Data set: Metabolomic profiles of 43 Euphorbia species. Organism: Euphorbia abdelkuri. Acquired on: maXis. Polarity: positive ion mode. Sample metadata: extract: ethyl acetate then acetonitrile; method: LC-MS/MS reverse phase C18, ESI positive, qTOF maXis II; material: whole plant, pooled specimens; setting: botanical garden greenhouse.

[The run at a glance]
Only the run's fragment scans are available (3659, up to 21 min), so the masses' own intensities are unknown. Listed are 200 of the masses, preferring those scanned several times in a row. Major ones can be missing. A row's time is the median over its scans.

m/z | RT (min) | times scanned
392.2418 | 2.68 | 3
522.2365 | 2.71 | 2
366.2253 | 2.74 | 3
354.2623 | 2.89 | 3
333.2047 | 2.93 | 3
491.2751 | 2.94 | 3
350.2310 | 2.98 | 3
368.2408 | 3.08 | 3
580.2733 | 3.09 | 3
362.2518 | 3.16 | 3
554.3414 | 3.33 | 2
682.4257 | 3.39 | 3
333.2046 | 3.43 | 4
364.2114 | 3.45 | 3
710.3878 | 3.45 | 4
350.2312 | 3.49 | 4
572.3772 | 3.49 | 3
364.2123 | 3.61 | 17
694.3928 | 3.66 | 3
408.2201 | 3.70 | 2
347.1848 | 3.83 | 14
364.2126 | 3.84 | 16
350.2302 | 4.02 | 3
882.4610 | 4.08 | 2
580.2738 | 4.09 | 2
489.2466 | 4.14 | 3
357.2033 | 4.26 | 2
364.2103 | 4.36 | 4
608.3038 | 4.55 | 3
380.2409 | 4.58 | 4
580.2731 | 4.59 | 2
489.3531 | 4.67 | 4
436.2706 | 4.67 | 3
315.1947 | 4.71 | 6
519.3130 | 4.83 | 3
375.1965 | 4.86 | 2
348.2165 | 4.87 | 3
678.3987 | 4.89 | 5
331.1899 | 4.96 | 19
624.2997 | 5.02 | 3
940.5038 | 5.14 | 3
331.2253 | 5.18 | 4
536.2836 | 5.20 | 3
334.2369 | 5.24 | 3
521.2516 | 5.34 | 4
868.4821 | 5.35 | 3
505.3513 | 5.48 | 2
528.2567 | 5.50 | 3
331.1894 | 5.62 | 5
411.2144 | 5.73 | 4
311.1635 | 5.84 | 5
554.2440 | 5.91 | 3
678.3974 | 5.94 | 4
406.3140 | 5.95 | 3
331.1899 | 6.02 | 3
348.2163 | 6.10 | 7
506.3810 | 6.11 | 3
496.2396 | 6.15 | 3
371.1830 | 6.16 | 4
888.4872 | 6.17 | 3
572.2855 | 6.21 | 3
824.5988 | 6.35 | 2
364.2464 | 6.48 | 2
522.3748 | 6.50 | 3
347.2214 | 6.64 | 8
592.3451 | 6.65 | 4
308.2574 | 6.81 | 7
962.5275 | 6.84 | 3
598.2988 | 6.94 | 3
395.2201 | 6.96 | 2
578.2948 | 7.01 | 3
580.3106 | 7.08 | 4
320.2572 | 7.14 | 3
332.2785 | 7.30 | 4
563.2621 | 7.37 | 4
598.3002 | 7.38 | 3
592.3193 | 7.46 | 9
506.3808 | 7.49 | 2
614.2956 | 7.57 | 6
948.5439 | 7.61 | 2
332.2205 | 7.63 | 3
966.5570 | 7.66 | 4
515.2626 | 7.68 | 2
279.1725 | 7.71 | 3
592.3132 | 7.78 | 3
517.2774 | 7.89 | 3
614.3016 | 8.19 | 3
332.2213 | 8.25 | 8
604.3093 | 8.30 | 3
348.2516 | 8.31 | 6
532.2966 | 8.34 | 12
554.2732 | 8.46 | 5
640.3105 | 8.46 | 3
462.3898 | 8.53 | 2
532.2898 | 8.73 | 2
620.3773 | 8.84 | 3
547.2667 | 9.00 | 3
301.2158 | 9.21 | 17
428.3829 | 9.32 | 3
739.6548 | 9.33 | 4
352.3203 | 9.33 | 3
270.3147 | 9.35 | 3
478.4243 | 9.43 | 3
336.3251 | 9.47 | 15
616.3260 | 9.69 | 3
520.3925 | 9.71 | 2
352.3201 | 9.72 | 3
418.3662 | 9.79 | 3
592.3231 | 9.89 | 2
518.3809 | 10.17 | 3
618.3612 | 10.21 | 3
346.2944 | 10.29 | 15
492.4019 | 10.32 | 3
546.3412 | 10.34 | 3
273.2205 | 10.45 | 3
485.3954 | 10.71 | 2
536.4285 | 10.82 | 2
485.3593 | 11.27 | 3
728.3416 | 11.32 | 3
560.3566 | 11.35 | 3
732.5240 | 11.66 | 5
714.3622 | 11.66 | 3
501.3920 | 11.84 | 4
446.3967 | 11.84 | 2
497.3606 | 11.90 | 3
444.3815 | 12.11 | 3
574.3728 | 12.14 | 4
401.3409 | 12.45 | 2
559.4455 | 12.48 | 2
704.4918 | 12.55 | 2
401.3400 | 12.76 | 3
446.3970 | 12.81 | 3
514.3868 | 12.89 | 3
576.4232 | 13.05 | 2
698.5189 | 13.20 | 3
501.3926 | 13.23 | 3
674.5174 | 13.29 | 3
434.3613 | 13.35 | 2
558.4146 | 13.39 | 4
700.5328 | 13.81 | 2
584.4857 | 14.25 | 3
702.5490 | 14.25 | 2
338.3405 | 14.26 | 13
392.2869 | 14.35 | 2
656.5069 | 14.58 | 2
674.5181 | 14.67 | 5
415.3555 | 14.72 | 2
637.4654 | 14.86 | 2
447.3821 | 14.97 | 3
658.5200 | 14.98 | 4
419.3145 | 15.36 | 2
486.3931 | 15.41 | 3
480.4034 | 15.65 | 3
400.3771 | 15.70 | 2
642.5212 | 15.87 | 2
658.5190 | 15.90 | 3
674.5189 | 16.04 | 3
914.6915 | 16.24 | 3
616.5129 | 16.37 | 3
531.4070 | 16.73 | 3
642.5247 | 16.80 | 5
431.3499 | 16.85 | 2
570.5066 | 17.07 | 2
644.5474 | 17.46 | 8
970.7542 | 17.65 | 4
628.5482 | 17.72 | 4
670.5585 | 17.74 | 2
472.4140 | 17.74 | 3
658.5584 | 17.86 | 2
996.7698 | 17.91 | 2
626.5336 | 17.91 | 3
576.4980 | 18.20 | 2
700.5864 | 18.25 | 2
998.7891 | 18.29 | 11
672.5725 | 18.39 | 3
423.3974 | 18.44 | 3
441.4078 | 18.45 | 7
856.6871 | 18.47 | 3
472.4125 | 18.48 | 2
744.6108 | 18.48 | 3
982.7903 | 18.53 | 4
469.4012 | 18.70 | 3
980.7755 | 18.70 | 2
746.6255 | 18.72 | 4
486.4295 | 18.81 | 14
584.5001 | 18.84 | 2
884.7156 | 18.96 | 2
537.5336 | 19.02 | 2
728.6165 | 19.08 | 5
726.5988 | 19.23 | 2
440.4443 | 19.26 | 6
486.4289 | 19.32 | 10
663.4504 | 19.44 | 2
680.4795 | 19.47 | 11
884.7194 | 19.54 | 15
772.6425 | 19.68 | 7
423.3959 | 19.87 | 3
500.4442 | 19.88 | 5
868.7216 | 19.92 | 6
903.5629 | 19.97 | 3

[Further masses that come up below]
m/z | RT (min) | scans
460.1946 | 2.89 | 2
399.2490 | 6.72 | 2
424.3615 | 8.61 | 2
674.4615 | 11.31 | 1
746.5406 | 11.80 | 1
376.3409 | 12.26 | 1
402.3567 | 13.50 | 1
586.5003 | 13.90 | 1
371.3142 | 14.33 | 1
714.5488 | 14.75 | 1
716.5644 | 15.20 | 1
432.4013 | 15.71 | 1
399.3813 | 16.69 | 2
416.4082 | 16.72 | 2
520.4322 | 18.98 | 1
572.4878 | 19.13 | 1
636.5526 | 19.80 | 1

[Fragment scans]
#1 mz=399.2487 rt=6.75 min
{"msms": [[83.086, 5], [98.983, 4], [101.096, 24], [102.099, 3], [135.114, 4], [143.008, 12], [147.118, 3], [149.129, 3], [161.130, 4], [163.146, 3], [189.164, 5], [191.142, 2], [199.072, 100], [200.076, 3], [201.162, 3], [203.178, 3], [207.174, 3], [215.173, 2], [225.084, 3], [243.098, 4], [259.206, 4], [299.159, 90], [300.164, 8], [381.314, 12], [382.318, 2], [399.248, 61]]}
Likely Tri(butoxyethyl)phosphate, CCCCOCCOP(=O)(OCCOCCCC)OCCOCCCC (C18H39O7P, [M+H]+). Class: Organic phosphoric acids and derivatives.
Peak assignments:
399.248 C18H40O7P+ (precursor)
299.159 C12H28O6P+
243.098 C8H20O6P+
199.072 C6H16O5P+
101.096 C6H13O+
83.086 C6H11+
Candidates for C18H39O7P [M+H]+, with the chance of each:
Tri(butoxyethyl)phosphate, CCCCOCCOP(=O)(OCCOCCCC)OCCOCCCC: 88%
other: 12%

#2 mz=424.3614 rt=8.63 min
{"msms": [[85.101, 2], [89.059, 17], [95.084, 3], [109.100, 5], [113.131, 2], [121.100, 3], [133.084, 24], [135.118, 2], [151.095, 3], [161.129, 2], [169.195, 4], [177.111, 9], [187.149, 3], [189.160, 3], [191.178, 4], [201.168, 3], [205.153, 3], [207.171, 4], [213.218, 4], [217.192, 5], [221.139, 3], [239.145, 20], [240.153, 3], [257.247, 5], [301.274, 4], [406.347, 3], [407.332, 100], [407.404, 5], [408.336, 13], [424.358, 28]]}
Likely Laureth-5, CCCCCCCCCCCCOCCOCCOCCOCCOCCO or a close isomer (C22H46O6, [M+NH4]+). Class: Organooxygen compounds.
Peak assignments:
424.358 C22H50NO6+ (precursor)
407.332 C22H47O6+ (NH3 lost)
169.195 C12H25+
109.100 C8H13+

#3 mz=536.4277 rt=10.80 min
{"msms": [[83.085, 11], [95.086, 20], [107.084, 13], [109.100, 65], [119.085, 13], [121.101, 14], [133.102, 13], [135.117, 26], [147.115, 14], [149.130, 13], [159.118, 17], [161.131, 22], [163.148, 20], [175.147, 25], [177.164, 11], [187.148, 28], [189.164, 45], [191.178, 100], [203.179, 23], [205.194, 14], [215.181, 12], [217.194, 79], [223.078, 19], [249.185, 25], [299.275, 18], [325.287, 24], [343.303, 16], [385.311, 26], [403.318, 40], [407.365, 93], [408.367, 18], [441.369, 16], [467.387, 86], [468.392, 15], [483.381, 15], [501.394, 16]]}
[M+NH4]+ of C32H54O5; a weak lead is Aglaiabbreviatin F, CC(=O)OC1CCC2(C)C(CCC3(C)C2CCC2C(C(C)(O)CC=CC(C)(C)OO)CCC23C)C1(C)C or something close to it. Class: Prenol lipids.
Peak assignments:
483.381 C32H51O3+ (2 H2O + NH3 lost)
441.369 C30H49O2+
407.365 C30H47+
403.318 C26H43O3+
217.194 C16H25+
205.194 C15H25+
203.179 C15H23+
187.148 C14H19+
175.147 C13H19+
161.131 C12H17+
147.115 C11H15+
119.085 C9H11+
109.100 C8H13+
107.084 C8H11+
83.085 C6H11+
Candidates for C32H54O5 [M+NH4]+, with the chance of each:
Aglaiabbreviatin F, CC(=O)OC1CCC2(C)C(CCC3(C)C2CCC2C(C(C)(O)CC=CC(C)(C)OO)CCC23C)C1(C)C: 33%
other: 67%

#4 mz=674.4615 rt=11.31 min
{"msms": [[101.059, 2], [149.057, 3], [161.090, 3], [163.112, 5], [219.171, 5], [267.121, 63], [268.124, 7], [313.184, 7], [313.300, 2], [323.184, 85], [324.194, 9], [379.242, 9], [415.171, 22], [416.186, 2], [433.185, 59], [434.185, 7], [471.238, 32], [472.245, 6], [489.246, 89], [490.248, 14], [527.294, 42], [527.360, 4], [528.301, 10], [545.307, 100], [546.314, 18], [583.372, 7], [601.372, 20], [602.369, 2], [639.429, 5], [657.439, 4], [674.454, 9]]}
Likely CC(C)(C)c1cc(CCC(=O)OCC(CO)(CO)COC(=O)CCc2cc(C(C)(C)C)c(O)c(C(C)(C)C)c2)cc(C(C)(C)C)c1O (C39H60O8, [M+NH4]+). Class: Benzene and substituted derivatives.
Peak assignments:
674.454 C39H64NO8+ (precursor)
601.372 C35H53O8+ (C4H11N lost)
546.314 C31H46O8+•
545.307 C31H45O8+
489.246 C27H37O8+
433.185 C23H29O8+
324.194 C21H26NO2+
323.184 C18H27O5+
313.184 C13H29O8+
267.121 C14H19O5+
Candidates for C39H60O8 [M+NH4]+, with the chance of each:
CC(C)(C)c1cc(CCC(=O)OCC(CO)(CO)COC(=O)CCc2cc(C(C)(C)C)c(O)c(C(C)(C)C)c2)cc(C(C)(C)C)c1O: 72%
other: 28%

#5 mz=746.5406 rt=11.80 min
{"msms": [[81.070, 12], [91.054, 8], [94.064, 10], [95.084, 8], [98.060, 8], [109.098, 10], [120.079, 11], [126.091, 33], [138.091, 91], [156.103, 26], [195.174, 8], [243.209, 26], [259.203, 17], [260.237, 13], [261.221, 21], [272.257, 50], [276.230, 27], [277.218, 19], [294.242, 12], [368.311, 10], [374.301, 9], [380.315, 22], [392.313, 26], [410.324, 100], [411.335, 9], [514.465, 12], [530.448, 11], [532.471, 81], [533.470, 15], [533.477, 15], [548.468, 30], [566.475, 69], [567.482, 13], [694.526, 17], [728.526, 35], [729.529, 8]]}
Tentatively the lipid HexCer 34:2;O5 (C40H75NO11, [M+H]+).
Peak assignments:
728.526 C40H74NO10+ (H2O lost)
566.475 C34H64NO5+
533.470 C38H61O+
532.471 C34H62NO3+
410.324 C24H44NO4+
392.313 C24H42NO3+
380.315 C23H42NO3+
276.230 C18H30NO+
272.257 C16H34NO2+
259.203 C18H27O+
243.209 C18H27+
138.091 C8H12NO+
126.091 C7H12NO+
120.079 C8H10N+
98.060 C5H8NO+
94.064 C6H8N+
91.054 C7H7+
81.070 C6H9+

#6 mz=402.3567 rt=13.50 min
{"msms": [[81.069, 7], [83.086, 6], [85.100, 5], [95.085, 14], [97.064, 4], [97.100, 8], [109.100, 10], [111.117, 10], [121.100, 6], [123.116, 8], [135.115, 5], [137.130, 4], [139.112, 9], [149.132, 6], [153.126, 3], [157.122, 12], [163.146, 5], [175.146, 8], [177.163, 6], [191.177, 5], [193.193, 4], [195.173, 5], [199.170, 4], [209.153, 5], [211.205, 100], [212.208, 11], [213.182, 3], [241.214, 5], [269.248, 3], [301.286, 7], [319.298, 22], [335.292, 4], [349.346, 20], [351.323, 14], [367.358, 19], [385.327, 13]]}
[M+NH4]+ of C23H44O4; a weak lead is 3-hydroxy nonanoic acid-C14:0, CCCCCCCCCCCCCC(=O)OC(CCCCCC)CC(=O)O or something close to it.
Peak assignments:
319.298 C22H39O+
301.286 C22H37+
241.214 C15H29O2+
211.205 C14H27O+
209.153 C13H21O2+
195.173 C13H23O+
177.163 C13H21+
175.146 C13H19+
157.122 C9H17O2+
123.116 C9H15+
111.117 C8H15+
109.100 C8H13+
97.100 C7H13+
95.085 C7H11+
85.100 C6H13+
81.069 C6H9+
Candidates for C23H44O4 [M+NH4]+, with the chance of each:
3-hydroxy nonanoic acid-C14:0, CCCCCCCCCCCCCC(=O)OC(CCCCCC)CC(=O)O: 21%
5-tetradecanoyloxynonanoic acid, CCCCCCCCCCCCCC(=O)OC(CCCC)CCCC(=O)O: 6%
9-butanoyloxynonadecanoic acid, CCCCCCCCCCC(CCCCCCCC(=O)O)OC(=O)CCC: 4%
9-hexanoyloxyheptadecanoic acid, CCCCCCCCC(CCCCCCCC(=O)O)OC(=O)CCCCC: 4%
other: 65%

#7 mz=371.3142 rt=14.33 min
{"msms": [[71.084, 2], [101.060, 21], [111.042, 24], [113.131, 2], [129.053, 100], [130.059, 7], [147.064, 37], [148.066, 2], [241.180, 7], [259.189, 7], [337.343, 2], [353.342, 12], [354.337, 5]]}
Likely Di(2-ethylhexyl) adipate, CCCCC(CC)COC(=O)CCCCC(=O)OCC(CC)CCCC (C22H42O4, [M+H]+). Class: Fatty Acyls.
Peak assignments:
259.189 C14H27O4+
147.064 C6H11O4+
129.053 C6H9O3+
101.060 C5H9O2+
Candidates for C22H42O4 [M+H]+, with the chance of each:
Di(2-ethylhexyl) adipate, CCCCC(CC)COC(=O)CCCCC(=O)OCC(CC)CCCC: 84%
other: 16%

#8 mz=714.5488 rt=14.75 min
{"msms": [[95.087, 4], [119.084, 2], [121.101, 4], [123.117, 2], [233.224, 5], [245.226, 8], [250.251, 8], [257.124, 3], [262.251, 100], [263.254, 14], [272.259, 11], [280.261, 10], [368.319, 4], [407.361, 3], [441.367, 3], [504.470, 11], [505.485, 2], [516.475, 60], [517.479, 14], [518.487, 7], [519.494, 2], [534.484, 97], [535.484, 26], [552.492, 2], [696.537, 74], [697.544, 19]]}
Tentatively the lipid HexCer 34:2;O3 (C40H75NO9, [M+H]+).
Peak assignments:
697.544 C40H75NO8+•
696.537 C40H74NO8+ (H2O lost)
535.484 C38H63O+
534.484 C34H64NO3+
516.475 C34H62NO2+
280.261 C18H34NO+
262.251 C18H32N+
250.251 C17H32N+

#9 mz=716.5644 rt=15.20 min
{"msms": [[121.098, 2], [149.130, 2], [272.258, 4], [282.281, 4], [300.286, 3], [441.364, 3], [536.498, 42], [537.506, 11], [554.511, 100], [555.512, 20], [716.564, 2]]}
Lipid HexCer 34:0;O4 (C40H79NO10, [M+H-H2O]+); chains and positions are not fixed.
Peak assignments:
716.564 C40H78NO9+ (precursor)
554.511 C34H68NO4+
536.498 C34H66NO3+

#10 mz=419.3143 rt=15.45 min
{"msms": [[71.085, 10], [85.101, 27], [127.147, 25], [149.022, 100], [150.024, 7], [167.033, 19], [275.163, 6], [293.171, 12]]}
Likely Diisononyl phthalate, CC(C)CCCCCCOC(=O)c1ccccc1C(=O)OCCCCCCC(C)C or a close isomer (C26H42O4, [M+H]+). Class: Benzene and substituted derivatives.
Peak assignments:
275.163 C17H23O3+
167.033 C8H7O4+
149.022 C8H5O3+
127.147 C9H19+
85.101 C6H13+
71.085 C5H11+

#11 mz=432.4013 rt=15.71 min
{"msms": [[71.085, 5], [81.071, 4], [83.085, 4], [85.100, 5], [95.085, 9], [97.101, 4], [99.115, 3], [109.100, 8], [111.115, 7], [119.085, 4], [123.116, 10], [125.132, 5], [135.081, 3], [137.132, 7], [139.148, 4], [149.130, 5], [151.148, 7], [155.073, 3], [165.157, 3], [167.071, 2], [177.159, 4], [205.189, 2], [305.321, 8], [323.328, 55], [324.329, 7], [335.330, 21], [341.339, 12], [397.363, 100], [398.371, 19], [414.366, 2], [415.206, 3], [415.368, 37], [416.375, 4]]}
Probably MG 22:0, C25H50O4, as [M+NH4]+.
Peak assignments:
397.363 C25H49O3+ (H2O + NH3 lost)
341.339 C22H45O2+ (C3H9NO2 lost)
335.330 C23H43O+
323.328 C22H43O+
139.148 C10H19+
137.132 C10H17+
125.132 C9H17+
123.116 C9H15+
111.115 C8H15+
109.100 C8H13+
97.101 C7H13+
95.085 C7H11+
85.100 C6H13+
83.085 C6H11+
71.085 C5H11+

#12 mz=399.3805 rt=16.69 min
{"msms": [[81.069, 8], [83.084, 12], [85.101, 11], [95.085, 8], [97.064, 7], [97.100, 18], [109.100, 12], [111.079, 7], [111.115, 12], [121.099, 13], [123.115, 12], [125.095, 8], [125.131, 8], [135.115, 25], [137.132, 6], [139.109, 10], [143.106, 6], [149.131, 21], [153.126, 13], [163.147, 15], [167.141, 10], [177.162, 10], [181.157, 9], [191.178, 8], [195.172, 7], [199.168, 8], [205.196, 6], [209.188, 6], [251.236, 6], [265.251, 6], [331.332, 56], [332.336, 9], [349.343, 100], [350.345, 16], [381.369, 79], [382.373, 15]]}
[M+H]+ of C25H50O3; a weak lead is methyl 18-hydroxytetracosanoate, CCCCCCC(O)CCCCCCCCCCCCCCCCC(=O)OC or something close to it. Class: Fatty Acyls.
Peak assignments:
381.369 C25H49O2+ (H2O lost)
349.343 C24H45O+
331.332 C24H43+
209.188 C14H25O+
199.168 C12H23O2+
195.172 C13H23O+
181.157 C12H21O+
177.162 C13H21+
167.141 C11H19O+
163.147 C12H19+
153.126 C10H17O+
143.106 C8H15O2+
137.132 C10H17+
135.115 C10H15+
125.131 C9H17+
125.095 C8H13O+
123.115 C9H15+
111.115 C8H15+
109.100 C8H13+
97.100 C7H13+
97.064 C6H9O+
95.085 C7H11+
85.101 C6H13+
83.084 C6H11+
81.069 C6H9+

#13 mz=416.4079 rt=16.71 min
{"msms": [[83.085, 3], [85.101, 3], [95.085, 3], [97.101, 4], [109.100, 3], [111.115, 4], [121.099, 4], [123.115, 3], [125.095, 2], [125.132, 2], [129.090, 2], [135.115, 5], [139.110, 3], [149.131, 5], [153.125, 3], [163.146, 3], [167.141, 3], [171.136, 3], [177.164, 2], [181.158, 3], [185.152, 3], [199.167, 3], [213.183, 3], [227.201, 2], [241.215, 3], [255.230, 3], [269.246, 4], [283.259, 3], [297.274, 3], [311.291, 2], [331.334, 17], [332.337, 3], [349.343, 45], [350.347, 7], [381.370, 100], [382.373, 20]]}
Comes out with scan 12, and together they fit one molecule, C25H50O3, as [M+H]+ there and [M+NH4]+ here. From this scan alone: [M+NH4]+ of C25H50O3; a weak lead is methyl 17-hydroxytetracosanoate, CCCCCCCC(O)CCCCCCCCCCCCCCCC(=O)OC or something close to it. Class: Fatty Acyls.
Peak assignments:
381.370 C25H49O2+ (H2O + NH3 lost)
349.343 C24H45O+
331.334 C24H43+
135.115 C10H15+
97.101 C7H13+

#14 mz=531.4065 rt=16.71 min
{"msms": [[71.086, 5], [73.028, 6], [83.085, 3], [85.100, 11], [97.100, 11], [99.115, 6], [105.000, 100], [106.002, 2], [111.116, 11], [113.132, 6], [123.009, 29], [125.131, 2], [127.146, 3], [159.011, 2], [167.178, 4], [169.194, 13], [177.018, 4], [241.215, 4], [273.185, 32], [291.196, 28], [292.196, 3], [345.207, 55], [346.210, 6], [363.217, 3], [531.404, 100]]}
C30H58O5S, [M+H]+, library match (level 2). SMILES CCCCCCCCCCCCOC(=O)CCSCCC(=O)OCCCCCCC(O)CCCCC Branching and double-bond position are not determined by this spectrum. Compound class: Carboxylic acids and derivatives.
Peak assignments:
531.404 C30H59O5S+ (precursor)
363.217 C18H35O5S+
345.207 C18H33O4S+
291.196 C15H31O3S+
273.185 C15H29O2S+
241.215 C15H29O2+
169.194 C12H25+
167.178 C12H23+
113.132 C8H17+
111.116 C8H15+
105.000 C3H5O2S+
99.115 C7H15+
97.100 C7H13+
85.100 C6H13+
83.085 C6H11+
73.028 C3H5O2+
71.086 C5H11+

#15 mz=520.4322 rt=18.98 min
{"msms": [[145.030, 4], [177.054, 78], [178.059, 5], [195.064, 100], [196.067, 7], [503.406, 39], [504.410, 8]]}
[M+NH4]+ of C32H54O4; a weak lead is Docosyl trans-ferulate, CCCCCCCCCCCCCCCCCCCCCCOC(=O)C=Cc1ccc(O)c(OC)c1 or something close to it. Class: Cinnamic acids and derivatives.
Peak assignments:
503.406 C32H55O4+ (NH3 lost)
195.064 C10H11O4+
177.054 C10H9O3+

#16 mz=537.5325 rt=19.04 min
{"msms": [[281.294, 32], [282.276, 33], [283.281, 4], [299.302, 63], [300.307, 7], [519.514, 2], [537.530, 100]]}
[M+H]+ of C34H68N2O2; a weak lead is N-[2-(hexadecanoylamino)ethyl]hexadecanamide, CCCCCCCCCCCCCCCC(=O)NCCNC(=O)CCCCCCCCCCCCCCC or something close to it. Class: Fatty Acyls.
Peak assignments:
537.530 C34H69N2O2+ (precursor)
299.302 C18H39N2O+
282.276 C18H36NO+
281.294 C18H37N2+

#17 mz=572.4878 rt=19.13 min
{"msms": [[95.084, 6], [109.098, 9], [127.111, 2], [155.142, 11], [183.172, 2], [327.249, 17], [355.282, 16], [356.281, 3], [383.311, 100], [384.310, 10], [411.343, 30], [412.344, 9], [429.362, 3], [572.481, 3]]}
[M+NH4]+ of TG 30:0, C33H62O6 (rule-based lipid annotation).
Peak assignments:
572.481 C33H66NO6+ (precursor)
411.343 C25H47O4+
384.310 C22H42NO4+
383.311 C23H43O4+
355.282 C21H39O4+
327.249 C19H35O4+
155.142 C10H19O+
95.084 C7H11+

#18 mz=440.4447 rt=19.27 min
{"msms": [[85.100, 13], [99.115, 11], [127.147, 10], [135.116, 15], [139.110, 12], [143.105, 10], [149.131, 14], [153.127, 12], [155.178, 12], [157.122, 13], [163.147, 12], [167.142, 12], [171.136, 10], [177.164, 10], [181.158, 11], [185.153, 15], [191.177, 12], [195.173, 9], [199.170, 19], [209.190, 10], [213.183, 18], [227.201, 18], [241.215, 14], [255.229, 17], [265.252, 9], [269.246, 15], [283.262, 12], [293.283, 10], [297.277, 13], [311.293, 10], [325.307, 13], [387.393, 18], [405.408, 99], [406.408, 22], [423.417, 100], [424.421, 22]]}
Probably FA 28:1, C28H54O2, as [M+NH4]+.
Peak assignments:
423.417 C28H55O2+ (NH3 lost)
405.408 C28H53O+ (H2O + NH3 lost)
325.307 C21H41O2+
311.293 C20H39O2+
297.277 C19H37O2+
283.262 C18H35O2+
269.246 C17H33O2+
241.215 C15H29O2+
213.183 C13H25O2+
195.173 C13H23O+
185.153 C11H21O2+
181.158 C12H21O+
167.142 C11H19O+
163.147 C12H19+
157.122 C9H17O2+
155.178 C11H23+
153.127 C10H17O+
139.110 C9H15O+
135.116 C10H15+
127.147 C9H19+
99.115 C7H15+
85.100 C6H13+

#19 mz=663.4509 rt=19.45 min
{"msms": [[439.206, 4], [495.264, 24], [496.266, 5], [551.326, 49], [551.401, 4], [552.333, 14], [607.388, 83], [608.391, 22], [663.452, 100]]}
[M+H]+ of Tris(2,4-di-tert-butylphenyl)phosphate (C42H63O4P); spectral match. CC(C)(C)c1ccc(OP(=O)(Oc2ccc(C(C)(C)C)cc2C(C)(C)C)Oc2ccc(C(C)(C)C)cc2C(C)(C)C)c(C(C)(C)C)c1. Class: Organic acids and derivatives > Organic phosphoric acids and derivatives.
Peak assignments:
663.452 C42H64O4P+ (precursor)
607.388 C38H56O4P+ (C4H8 lost)
552.333 C34H49O4P+•
551.326 C34H48O4P+
495.264 C30H40O4P+

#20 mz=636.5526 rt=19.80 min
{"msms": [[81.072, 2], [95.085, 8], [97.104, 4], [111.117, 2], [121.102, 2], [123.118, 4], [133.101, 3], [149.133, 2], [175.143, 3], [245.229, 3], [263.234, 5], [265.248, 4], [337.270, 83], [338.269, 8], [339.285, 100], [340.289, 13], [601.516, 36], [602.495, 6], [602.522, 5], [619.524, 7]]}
diacylglycerol; DG 18:1_18:2; C39H70O5; [M+NH4]+.
Peak assignments:
619.524 C39H71O5+ (NH3 lost)
601.516 C39H69O4+ (H2O + NH3 lost)
337.270 C21H37O3+
95.085 C7H11+

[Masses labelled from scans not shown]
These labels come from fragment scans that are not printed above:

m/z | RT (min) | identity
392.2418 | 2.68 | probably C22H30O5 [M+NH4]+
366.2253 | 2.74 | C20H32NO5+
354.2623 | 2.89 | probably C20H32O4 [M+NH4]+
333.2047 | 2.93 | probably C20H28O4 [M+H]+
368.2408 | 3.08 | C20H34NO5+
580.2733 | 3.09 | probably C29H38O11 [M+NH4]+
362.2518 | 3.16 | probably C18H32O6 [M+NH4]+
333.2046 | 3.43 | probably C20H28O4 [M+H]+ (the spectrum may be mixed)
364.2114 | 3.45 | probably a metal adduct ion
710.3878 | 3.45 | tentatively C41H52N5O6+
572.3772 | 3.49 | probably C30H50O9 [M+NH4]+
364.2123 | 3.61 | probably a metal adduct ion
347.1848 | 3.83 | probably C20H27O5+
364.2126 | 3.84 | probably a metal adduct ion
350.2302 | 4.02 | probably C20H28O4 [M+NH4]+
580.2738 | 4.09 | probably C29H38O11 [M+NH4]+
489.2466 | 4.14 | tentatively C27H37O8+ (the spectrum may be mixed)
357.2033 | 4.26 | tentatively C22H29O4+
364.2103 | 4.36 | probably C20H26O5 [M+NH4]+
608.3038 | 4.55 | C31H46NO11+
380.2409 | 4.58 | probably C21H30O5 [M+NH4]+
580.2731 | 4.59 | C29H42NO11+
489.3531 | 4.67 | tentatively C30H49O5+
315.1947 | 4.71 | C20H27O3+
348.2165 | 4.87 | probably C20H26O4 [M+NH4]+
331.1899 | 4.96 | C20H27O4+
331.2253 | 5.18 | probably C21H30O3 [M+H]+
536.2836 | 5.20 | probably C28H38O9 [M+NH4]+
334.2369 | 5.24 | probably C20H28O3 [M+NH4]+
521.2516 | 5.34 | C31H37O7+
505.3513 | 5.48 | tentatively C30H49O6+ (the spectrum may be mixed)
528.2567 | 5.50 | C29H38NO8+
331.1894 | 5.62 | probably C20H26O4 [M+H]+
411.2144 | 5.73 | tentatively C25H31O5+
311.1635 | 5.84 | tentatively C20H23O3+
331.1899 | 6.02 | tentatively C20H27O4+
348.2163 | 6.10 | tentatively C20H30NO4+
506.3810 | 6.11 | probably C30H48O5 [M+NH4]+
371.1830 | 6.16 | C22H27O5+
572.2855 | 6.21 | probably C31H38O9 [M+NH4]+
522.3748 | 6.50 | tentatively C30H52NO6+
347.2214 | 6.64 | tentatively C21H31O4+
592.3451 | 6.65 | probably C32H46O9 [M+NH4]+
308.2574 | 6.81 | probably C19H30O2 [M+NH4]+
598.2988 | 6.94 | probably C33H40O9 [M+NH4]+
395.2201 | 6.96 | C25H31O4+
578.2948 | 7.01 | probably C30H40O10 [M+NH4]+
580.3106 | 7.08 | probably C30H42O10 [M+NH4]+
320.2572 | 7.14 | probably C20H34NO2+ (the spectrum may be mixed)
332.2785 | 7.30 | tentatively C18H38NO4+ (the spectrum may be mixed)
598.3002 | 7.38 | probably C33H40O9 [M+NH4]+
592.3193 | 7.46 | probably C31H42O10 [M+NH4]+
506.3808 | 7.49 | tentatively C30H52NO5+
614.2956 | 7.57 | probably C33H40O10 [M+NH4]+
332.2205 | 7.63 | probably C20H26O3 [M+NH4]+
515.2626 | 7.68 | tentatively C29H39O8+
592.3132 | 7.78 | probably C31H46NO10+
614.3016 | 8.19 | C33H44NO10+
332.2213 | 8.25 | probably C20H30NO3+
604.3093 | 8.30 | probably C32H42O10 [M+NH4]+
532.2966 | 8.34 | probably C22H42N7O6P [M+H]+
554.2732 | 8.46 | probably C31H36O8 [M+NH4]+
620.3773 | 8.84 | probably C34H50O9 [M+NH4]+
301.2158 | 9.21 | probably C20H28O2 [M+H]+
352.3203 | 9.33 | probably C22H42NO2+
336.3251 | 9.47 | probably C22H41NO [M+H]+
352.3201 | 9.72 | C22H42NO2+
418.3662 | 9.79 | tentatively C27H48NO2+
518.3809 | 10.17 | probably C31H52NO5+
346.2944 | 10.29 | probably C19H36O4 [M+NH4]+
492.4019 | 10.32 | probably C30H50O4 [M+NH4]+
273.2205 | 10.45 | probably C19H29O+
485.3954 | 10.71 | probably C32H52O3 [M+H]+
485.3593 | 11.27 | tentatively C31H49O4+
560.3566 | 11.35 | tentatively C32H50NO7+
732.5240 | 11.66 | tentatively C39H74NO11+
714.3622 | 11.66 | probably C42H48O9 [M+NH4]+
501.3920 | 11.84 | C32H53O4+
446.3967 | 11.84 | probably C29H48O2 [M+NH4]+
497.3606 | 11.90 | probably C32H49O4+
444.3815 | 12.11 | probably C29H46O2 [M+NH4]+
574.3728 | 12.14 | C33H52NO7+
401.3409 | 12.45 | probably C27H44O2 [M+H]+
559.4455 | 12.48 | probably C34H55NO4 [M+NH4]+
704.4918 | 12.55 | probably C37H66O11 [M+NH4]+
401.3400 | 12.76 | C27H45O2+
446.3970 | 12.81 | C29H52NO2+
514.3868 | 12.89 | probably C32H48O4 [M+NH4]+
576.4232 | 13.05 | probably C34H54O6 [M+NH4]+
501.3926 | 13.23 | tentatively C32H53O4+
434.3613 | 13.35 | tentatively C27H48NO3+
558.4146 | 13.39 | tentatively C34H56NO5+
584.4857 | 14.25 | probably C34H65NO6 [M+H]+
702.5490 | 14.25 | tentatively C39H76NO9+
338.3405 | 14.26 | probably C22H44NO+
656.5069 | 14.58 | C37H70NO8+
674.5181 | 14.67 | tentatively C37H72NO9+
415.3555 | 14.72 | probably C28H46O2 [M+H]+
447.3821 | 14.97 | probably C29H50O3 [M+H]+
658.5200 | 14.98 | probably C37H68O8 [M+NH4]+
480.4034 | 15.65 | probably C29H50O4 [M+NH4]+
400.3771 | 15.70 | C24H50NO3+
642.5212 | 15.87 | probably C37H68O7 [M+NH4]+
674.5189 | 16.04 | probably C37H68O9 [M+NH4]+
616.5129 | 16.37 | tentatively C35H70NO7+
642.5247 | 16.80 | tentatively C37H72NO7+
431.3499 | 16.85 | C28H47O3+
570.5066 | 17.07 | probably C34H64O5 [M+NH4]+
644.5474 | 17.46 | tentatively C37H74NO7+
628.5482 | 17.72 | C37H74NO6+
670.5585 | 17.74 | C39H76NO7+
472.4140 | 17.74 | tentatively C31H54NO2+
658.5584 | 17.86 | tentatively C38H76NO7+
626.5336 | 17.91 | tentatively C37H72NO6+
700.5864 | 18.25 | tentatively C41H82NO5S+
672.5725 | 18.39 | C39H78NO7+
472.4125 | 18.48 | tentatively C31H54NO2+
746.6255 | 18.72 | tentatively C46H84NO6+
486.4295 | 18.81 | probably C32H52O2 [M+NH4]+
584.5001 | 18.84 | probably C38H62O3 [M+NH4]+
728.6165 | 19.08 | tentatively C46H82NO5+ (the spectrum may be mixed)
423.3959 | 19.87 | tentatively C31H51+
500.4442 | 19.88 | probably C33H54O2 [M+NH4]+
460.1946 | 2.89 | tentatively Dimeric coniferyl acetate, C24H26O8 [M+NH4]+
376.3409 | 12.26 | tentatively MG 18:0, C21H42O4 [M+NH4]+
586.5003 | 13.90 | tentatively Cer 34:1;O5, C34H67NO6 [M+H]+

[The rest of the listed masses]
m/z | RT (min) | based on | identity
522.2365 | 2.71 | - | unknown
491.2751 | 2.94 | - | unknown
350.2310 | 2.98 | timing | probably [M+NH4]+ of the molecule that gives 333.2047 (C20H28O4)
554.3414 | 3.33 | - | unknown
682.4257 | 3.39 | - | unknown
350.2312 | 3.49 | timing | probably [M+NH4]+ of the molecule that gives 333.2046 (C20H28O4)
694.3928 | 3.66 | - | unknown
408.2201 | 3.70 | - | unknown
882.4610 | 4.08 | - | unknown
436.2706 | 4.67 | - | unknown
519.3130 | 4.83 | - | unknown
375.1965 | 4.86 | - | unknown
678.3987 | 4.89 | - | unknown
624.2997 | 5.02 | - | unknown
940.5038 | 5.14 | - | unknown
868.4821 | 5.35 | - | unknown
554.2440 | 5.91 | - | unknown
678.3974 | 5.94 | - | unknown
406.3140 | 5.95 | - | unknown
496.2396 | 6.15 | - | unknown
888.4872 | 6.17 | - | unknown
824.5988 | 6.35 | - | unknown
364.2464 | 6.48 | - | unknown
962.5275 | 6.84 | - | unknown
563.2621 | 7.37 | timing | probably [M+H-H2O]+ of the molecule that gives 598.3002 (C33H40O9)
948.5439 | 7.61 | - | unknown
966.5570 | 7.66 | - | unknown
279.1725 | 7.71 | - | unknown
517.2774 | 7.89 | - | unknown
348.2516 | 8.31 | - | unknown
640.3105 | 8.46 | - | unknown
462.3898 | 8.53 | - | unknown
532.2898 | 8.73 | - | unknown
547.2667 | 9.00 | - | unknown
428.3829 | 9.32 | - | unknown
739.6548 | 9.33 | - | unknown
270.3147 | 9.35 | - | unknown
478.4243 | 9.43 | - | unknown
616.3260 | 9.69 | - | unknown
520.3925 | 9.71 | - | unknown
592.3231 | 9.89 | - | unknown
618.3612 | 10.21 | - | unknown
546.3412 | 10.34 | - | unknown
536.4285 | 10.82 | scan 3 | tentatively Aglaiabbreviatin F or an isomer, C32H54O5 [M+NH4]+
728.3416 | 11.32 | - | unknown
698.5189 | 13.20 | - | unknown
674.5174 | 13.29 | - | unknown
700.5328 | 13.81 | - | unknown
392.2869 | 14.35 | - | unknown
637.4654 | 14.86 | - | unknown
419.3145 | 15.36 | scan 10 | likely Diisononyl phthalate or an isomer, C26H42O4 [M+H]+, usually a lab contaminant
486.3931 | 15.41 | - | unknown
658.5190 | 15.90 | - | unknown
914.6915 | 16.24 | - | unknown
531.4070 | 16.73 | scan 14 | putatively CCCCCCCCCCCCOC(=O)CCSCCC(=O)OCCCCCCC(O)CCCCC or an isomer, C30H58O5S [M+H]+, usually a lab contaminant
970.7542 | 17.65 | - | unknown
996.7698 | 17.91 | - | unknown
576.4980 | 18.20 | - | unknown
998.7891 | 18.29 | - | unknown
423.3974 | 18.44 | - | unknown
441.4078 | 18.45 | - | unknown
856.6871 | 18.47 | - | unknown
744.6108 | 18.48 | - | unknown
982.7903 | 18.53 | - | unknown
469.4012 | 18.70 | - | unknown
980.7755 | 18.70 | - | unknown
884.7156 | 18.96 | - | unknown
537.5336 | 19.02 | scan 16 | tentatively N-[2-(hexadecanoylamino)ethyl]hexadecanamide or an isomer, C34H68N2O2 [M+H]+, usually a lab contaminant
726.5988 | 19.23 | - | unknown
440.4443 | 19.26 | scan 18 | likely FA 28:1, C28H54O2 [M+NH4]+
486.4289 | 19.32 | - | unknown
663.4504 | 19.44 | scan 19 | putatively Tris(2,4-di-tert-butylphenyl)phosphate, C42H63O4P [M+H]+, usually a lab contaminant
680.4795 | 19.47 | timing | probably [M+NH4]+ of the molecule that gives 663.4504 (putatively Tris(2,4-di-tert-butylphenyl)phosphate), usually a lab contaminant
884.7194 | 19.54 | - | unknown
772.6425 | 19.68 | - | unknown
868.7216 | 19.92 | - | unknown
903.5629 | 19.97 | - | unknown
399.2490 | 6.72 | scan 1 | likely Tri(butoxyethyl)phosphate, C18H39O7P [M+H]+, usually a lab contaminant
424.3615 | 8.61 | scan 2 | likely Laureth-5 or an isomer, C22H46O6 [M+NH4]+, usually a lab contaminant
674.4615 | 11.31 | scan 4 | likely CC(C)(C)c1cc(CCC(=O)OCC(CO)(CO)COC(=O)CCc2cc(C(C)(C)C)c(O)c(C(C)(C)C)c2)cc(C(C)(C)C)c1O, C39H60O8 [M+NH4]+, usually a lab contaminant
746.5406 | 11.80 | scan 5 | tentatively HexCer 34:2;O5, C40H75NO11 [M+H]+
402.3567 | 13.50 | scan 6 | tentatively 3-hydroxy nonanoic acid-C14:0 or an isomer, C23H44O4 [M+NH4]+
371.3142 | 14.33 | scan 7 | likely Di(2-ethylhexyl) adipate, C22H42O4 [M+H]+, usually a lab contaminant
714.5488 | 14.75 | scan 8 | tentatively HexCer 34:2;O3, C40H75NO9 [M+H]+
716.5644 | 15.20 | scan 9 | HexCer 34:0;O4, C40H79NO10 [M+H-H2O]+
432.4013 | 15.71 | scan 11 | likely MG 22:0, C25H50O4 [M+NH4]+
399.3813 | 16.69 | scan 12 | tentatively methyl 18-hydroxytetracosanoate or an isomer, C25H50O3 [M+H]+
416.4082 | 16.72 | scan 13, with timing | tentatively methyl 17-hydroxytetracosanoate or an isomer, C25H50O3 [M+NH4]+, though it may just be [M+NH4]+ of the molecule that gives 399.3813 (tentatively methyl 18-hydroxytetracosanoate or an isomer)
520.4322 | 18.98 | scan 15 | tentatively Docosyl trans-ferulate or an isomer, C32H54O4 [M+NH4]+
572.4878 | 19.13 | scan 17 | TG 30:0, C33H62O6 [M+NH4]+
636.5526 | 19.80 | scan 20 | DG 18:1_18:2, C39H70O5 [M+NH4]+

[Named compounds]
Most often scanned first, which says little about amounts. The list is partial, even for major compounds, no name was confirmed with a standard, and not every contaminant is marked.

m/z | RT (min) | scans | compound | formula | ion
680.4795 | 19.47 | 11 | putatively Tris(2,4-di-tert-butylphenyl)phosphate, usually a lab contaminant | C42H63O4P | probably [M+NH4]+
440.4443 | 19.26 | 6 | likely FA 28:1 | C28H54O2 | [M+NH4]+
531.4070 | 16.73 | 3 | putatively CCCCCCCCCCCCOC(=O)CCSCCC(=O)OCCCCCCC(O)CCCCC or an isomer, usually a lab contaminant | C30H58O5S | [M+H]+
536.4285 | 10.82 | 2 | tentatively Aglaiabbreviatin F or an isomer | C32H54O5 | [M+NH4]+
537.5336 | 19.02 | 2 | tentatively N-[2-(hexadecanoylamino)ethyl]hexadecanamide or an isomer, usually a lab contaminant | C34H68N2O2 | [M+H]+
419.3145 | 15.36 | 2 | likely Diisononyl phthalate or an isomer, usually a lab contaminant | C26H42O4 | [M+H]+
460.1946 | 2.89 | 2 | tentatively Dimeric coniferyl acetate | C24H26O8 | [M+NH4]+
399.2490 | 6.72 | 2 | likely Tri(butoxyethyl)phosphate, usually a lab contaminant | C18H39O7P | [M+H]+
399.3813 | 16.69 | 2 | tentatively methyl 18-hydroxytetracosanoate or an isomer | C25H50O3 | [M+H]+
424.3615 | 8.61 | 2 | likely Laureth-5 or an isomer, usually a lab contaminant | C22H46O6 | [M+NH4]+
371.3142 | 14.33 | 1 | likely Di(2-ethylhexyl) adipate, usually a lab contaminant | C22H42O4 | [M+H]+
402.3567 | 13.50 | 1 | tentatively 3-hydroxy nonanoic acid-C14:0 or an isomer | C23H44O4 | [M+NH4]+
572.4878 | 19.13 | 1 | TG 30:0 | C33H62O6 | [M+NH4]+
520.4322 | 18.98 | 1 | tentatively Docosyl trans-ferulate or an isomer | C32H54O4 | [M+NH4]+
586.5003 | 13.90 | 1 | tentatively Cer 34:1;O5 | C34H67NO6 | [M+H]+
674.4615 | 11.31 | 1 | likely CC(C)(C)c1cc(CCC(=O)OCC(CO)(CO)COC(=O)CCc2cc(C(C)(C)C)c(O)c(C(C)(C)C)c2)cc(C(C)(C)C)c1O, usually a lab contaminant | C39H60O8 | [M+NH4]+
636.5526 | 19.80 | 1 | DG 18:1_18:2 | C39H70O5 | [M+NH4]+
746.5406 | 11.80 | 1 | tentatively HexCer 34:2;O5 | C40H75NO11 | [M+H]+
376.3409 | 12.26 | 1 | tentatively MG 18:0 | C21H42O4 | [M+NH4]+
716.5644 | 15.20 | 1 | HexCer 34:0;O4 | C40H79NO10 | [M+H-H2O]+
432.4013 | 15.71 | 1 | likely MG 22:0 | C25H50O4 | [M+NH4]+
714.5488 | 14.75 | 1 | tentatively HexCer 34:2;O3 | C40H75NO9 | [M+H]+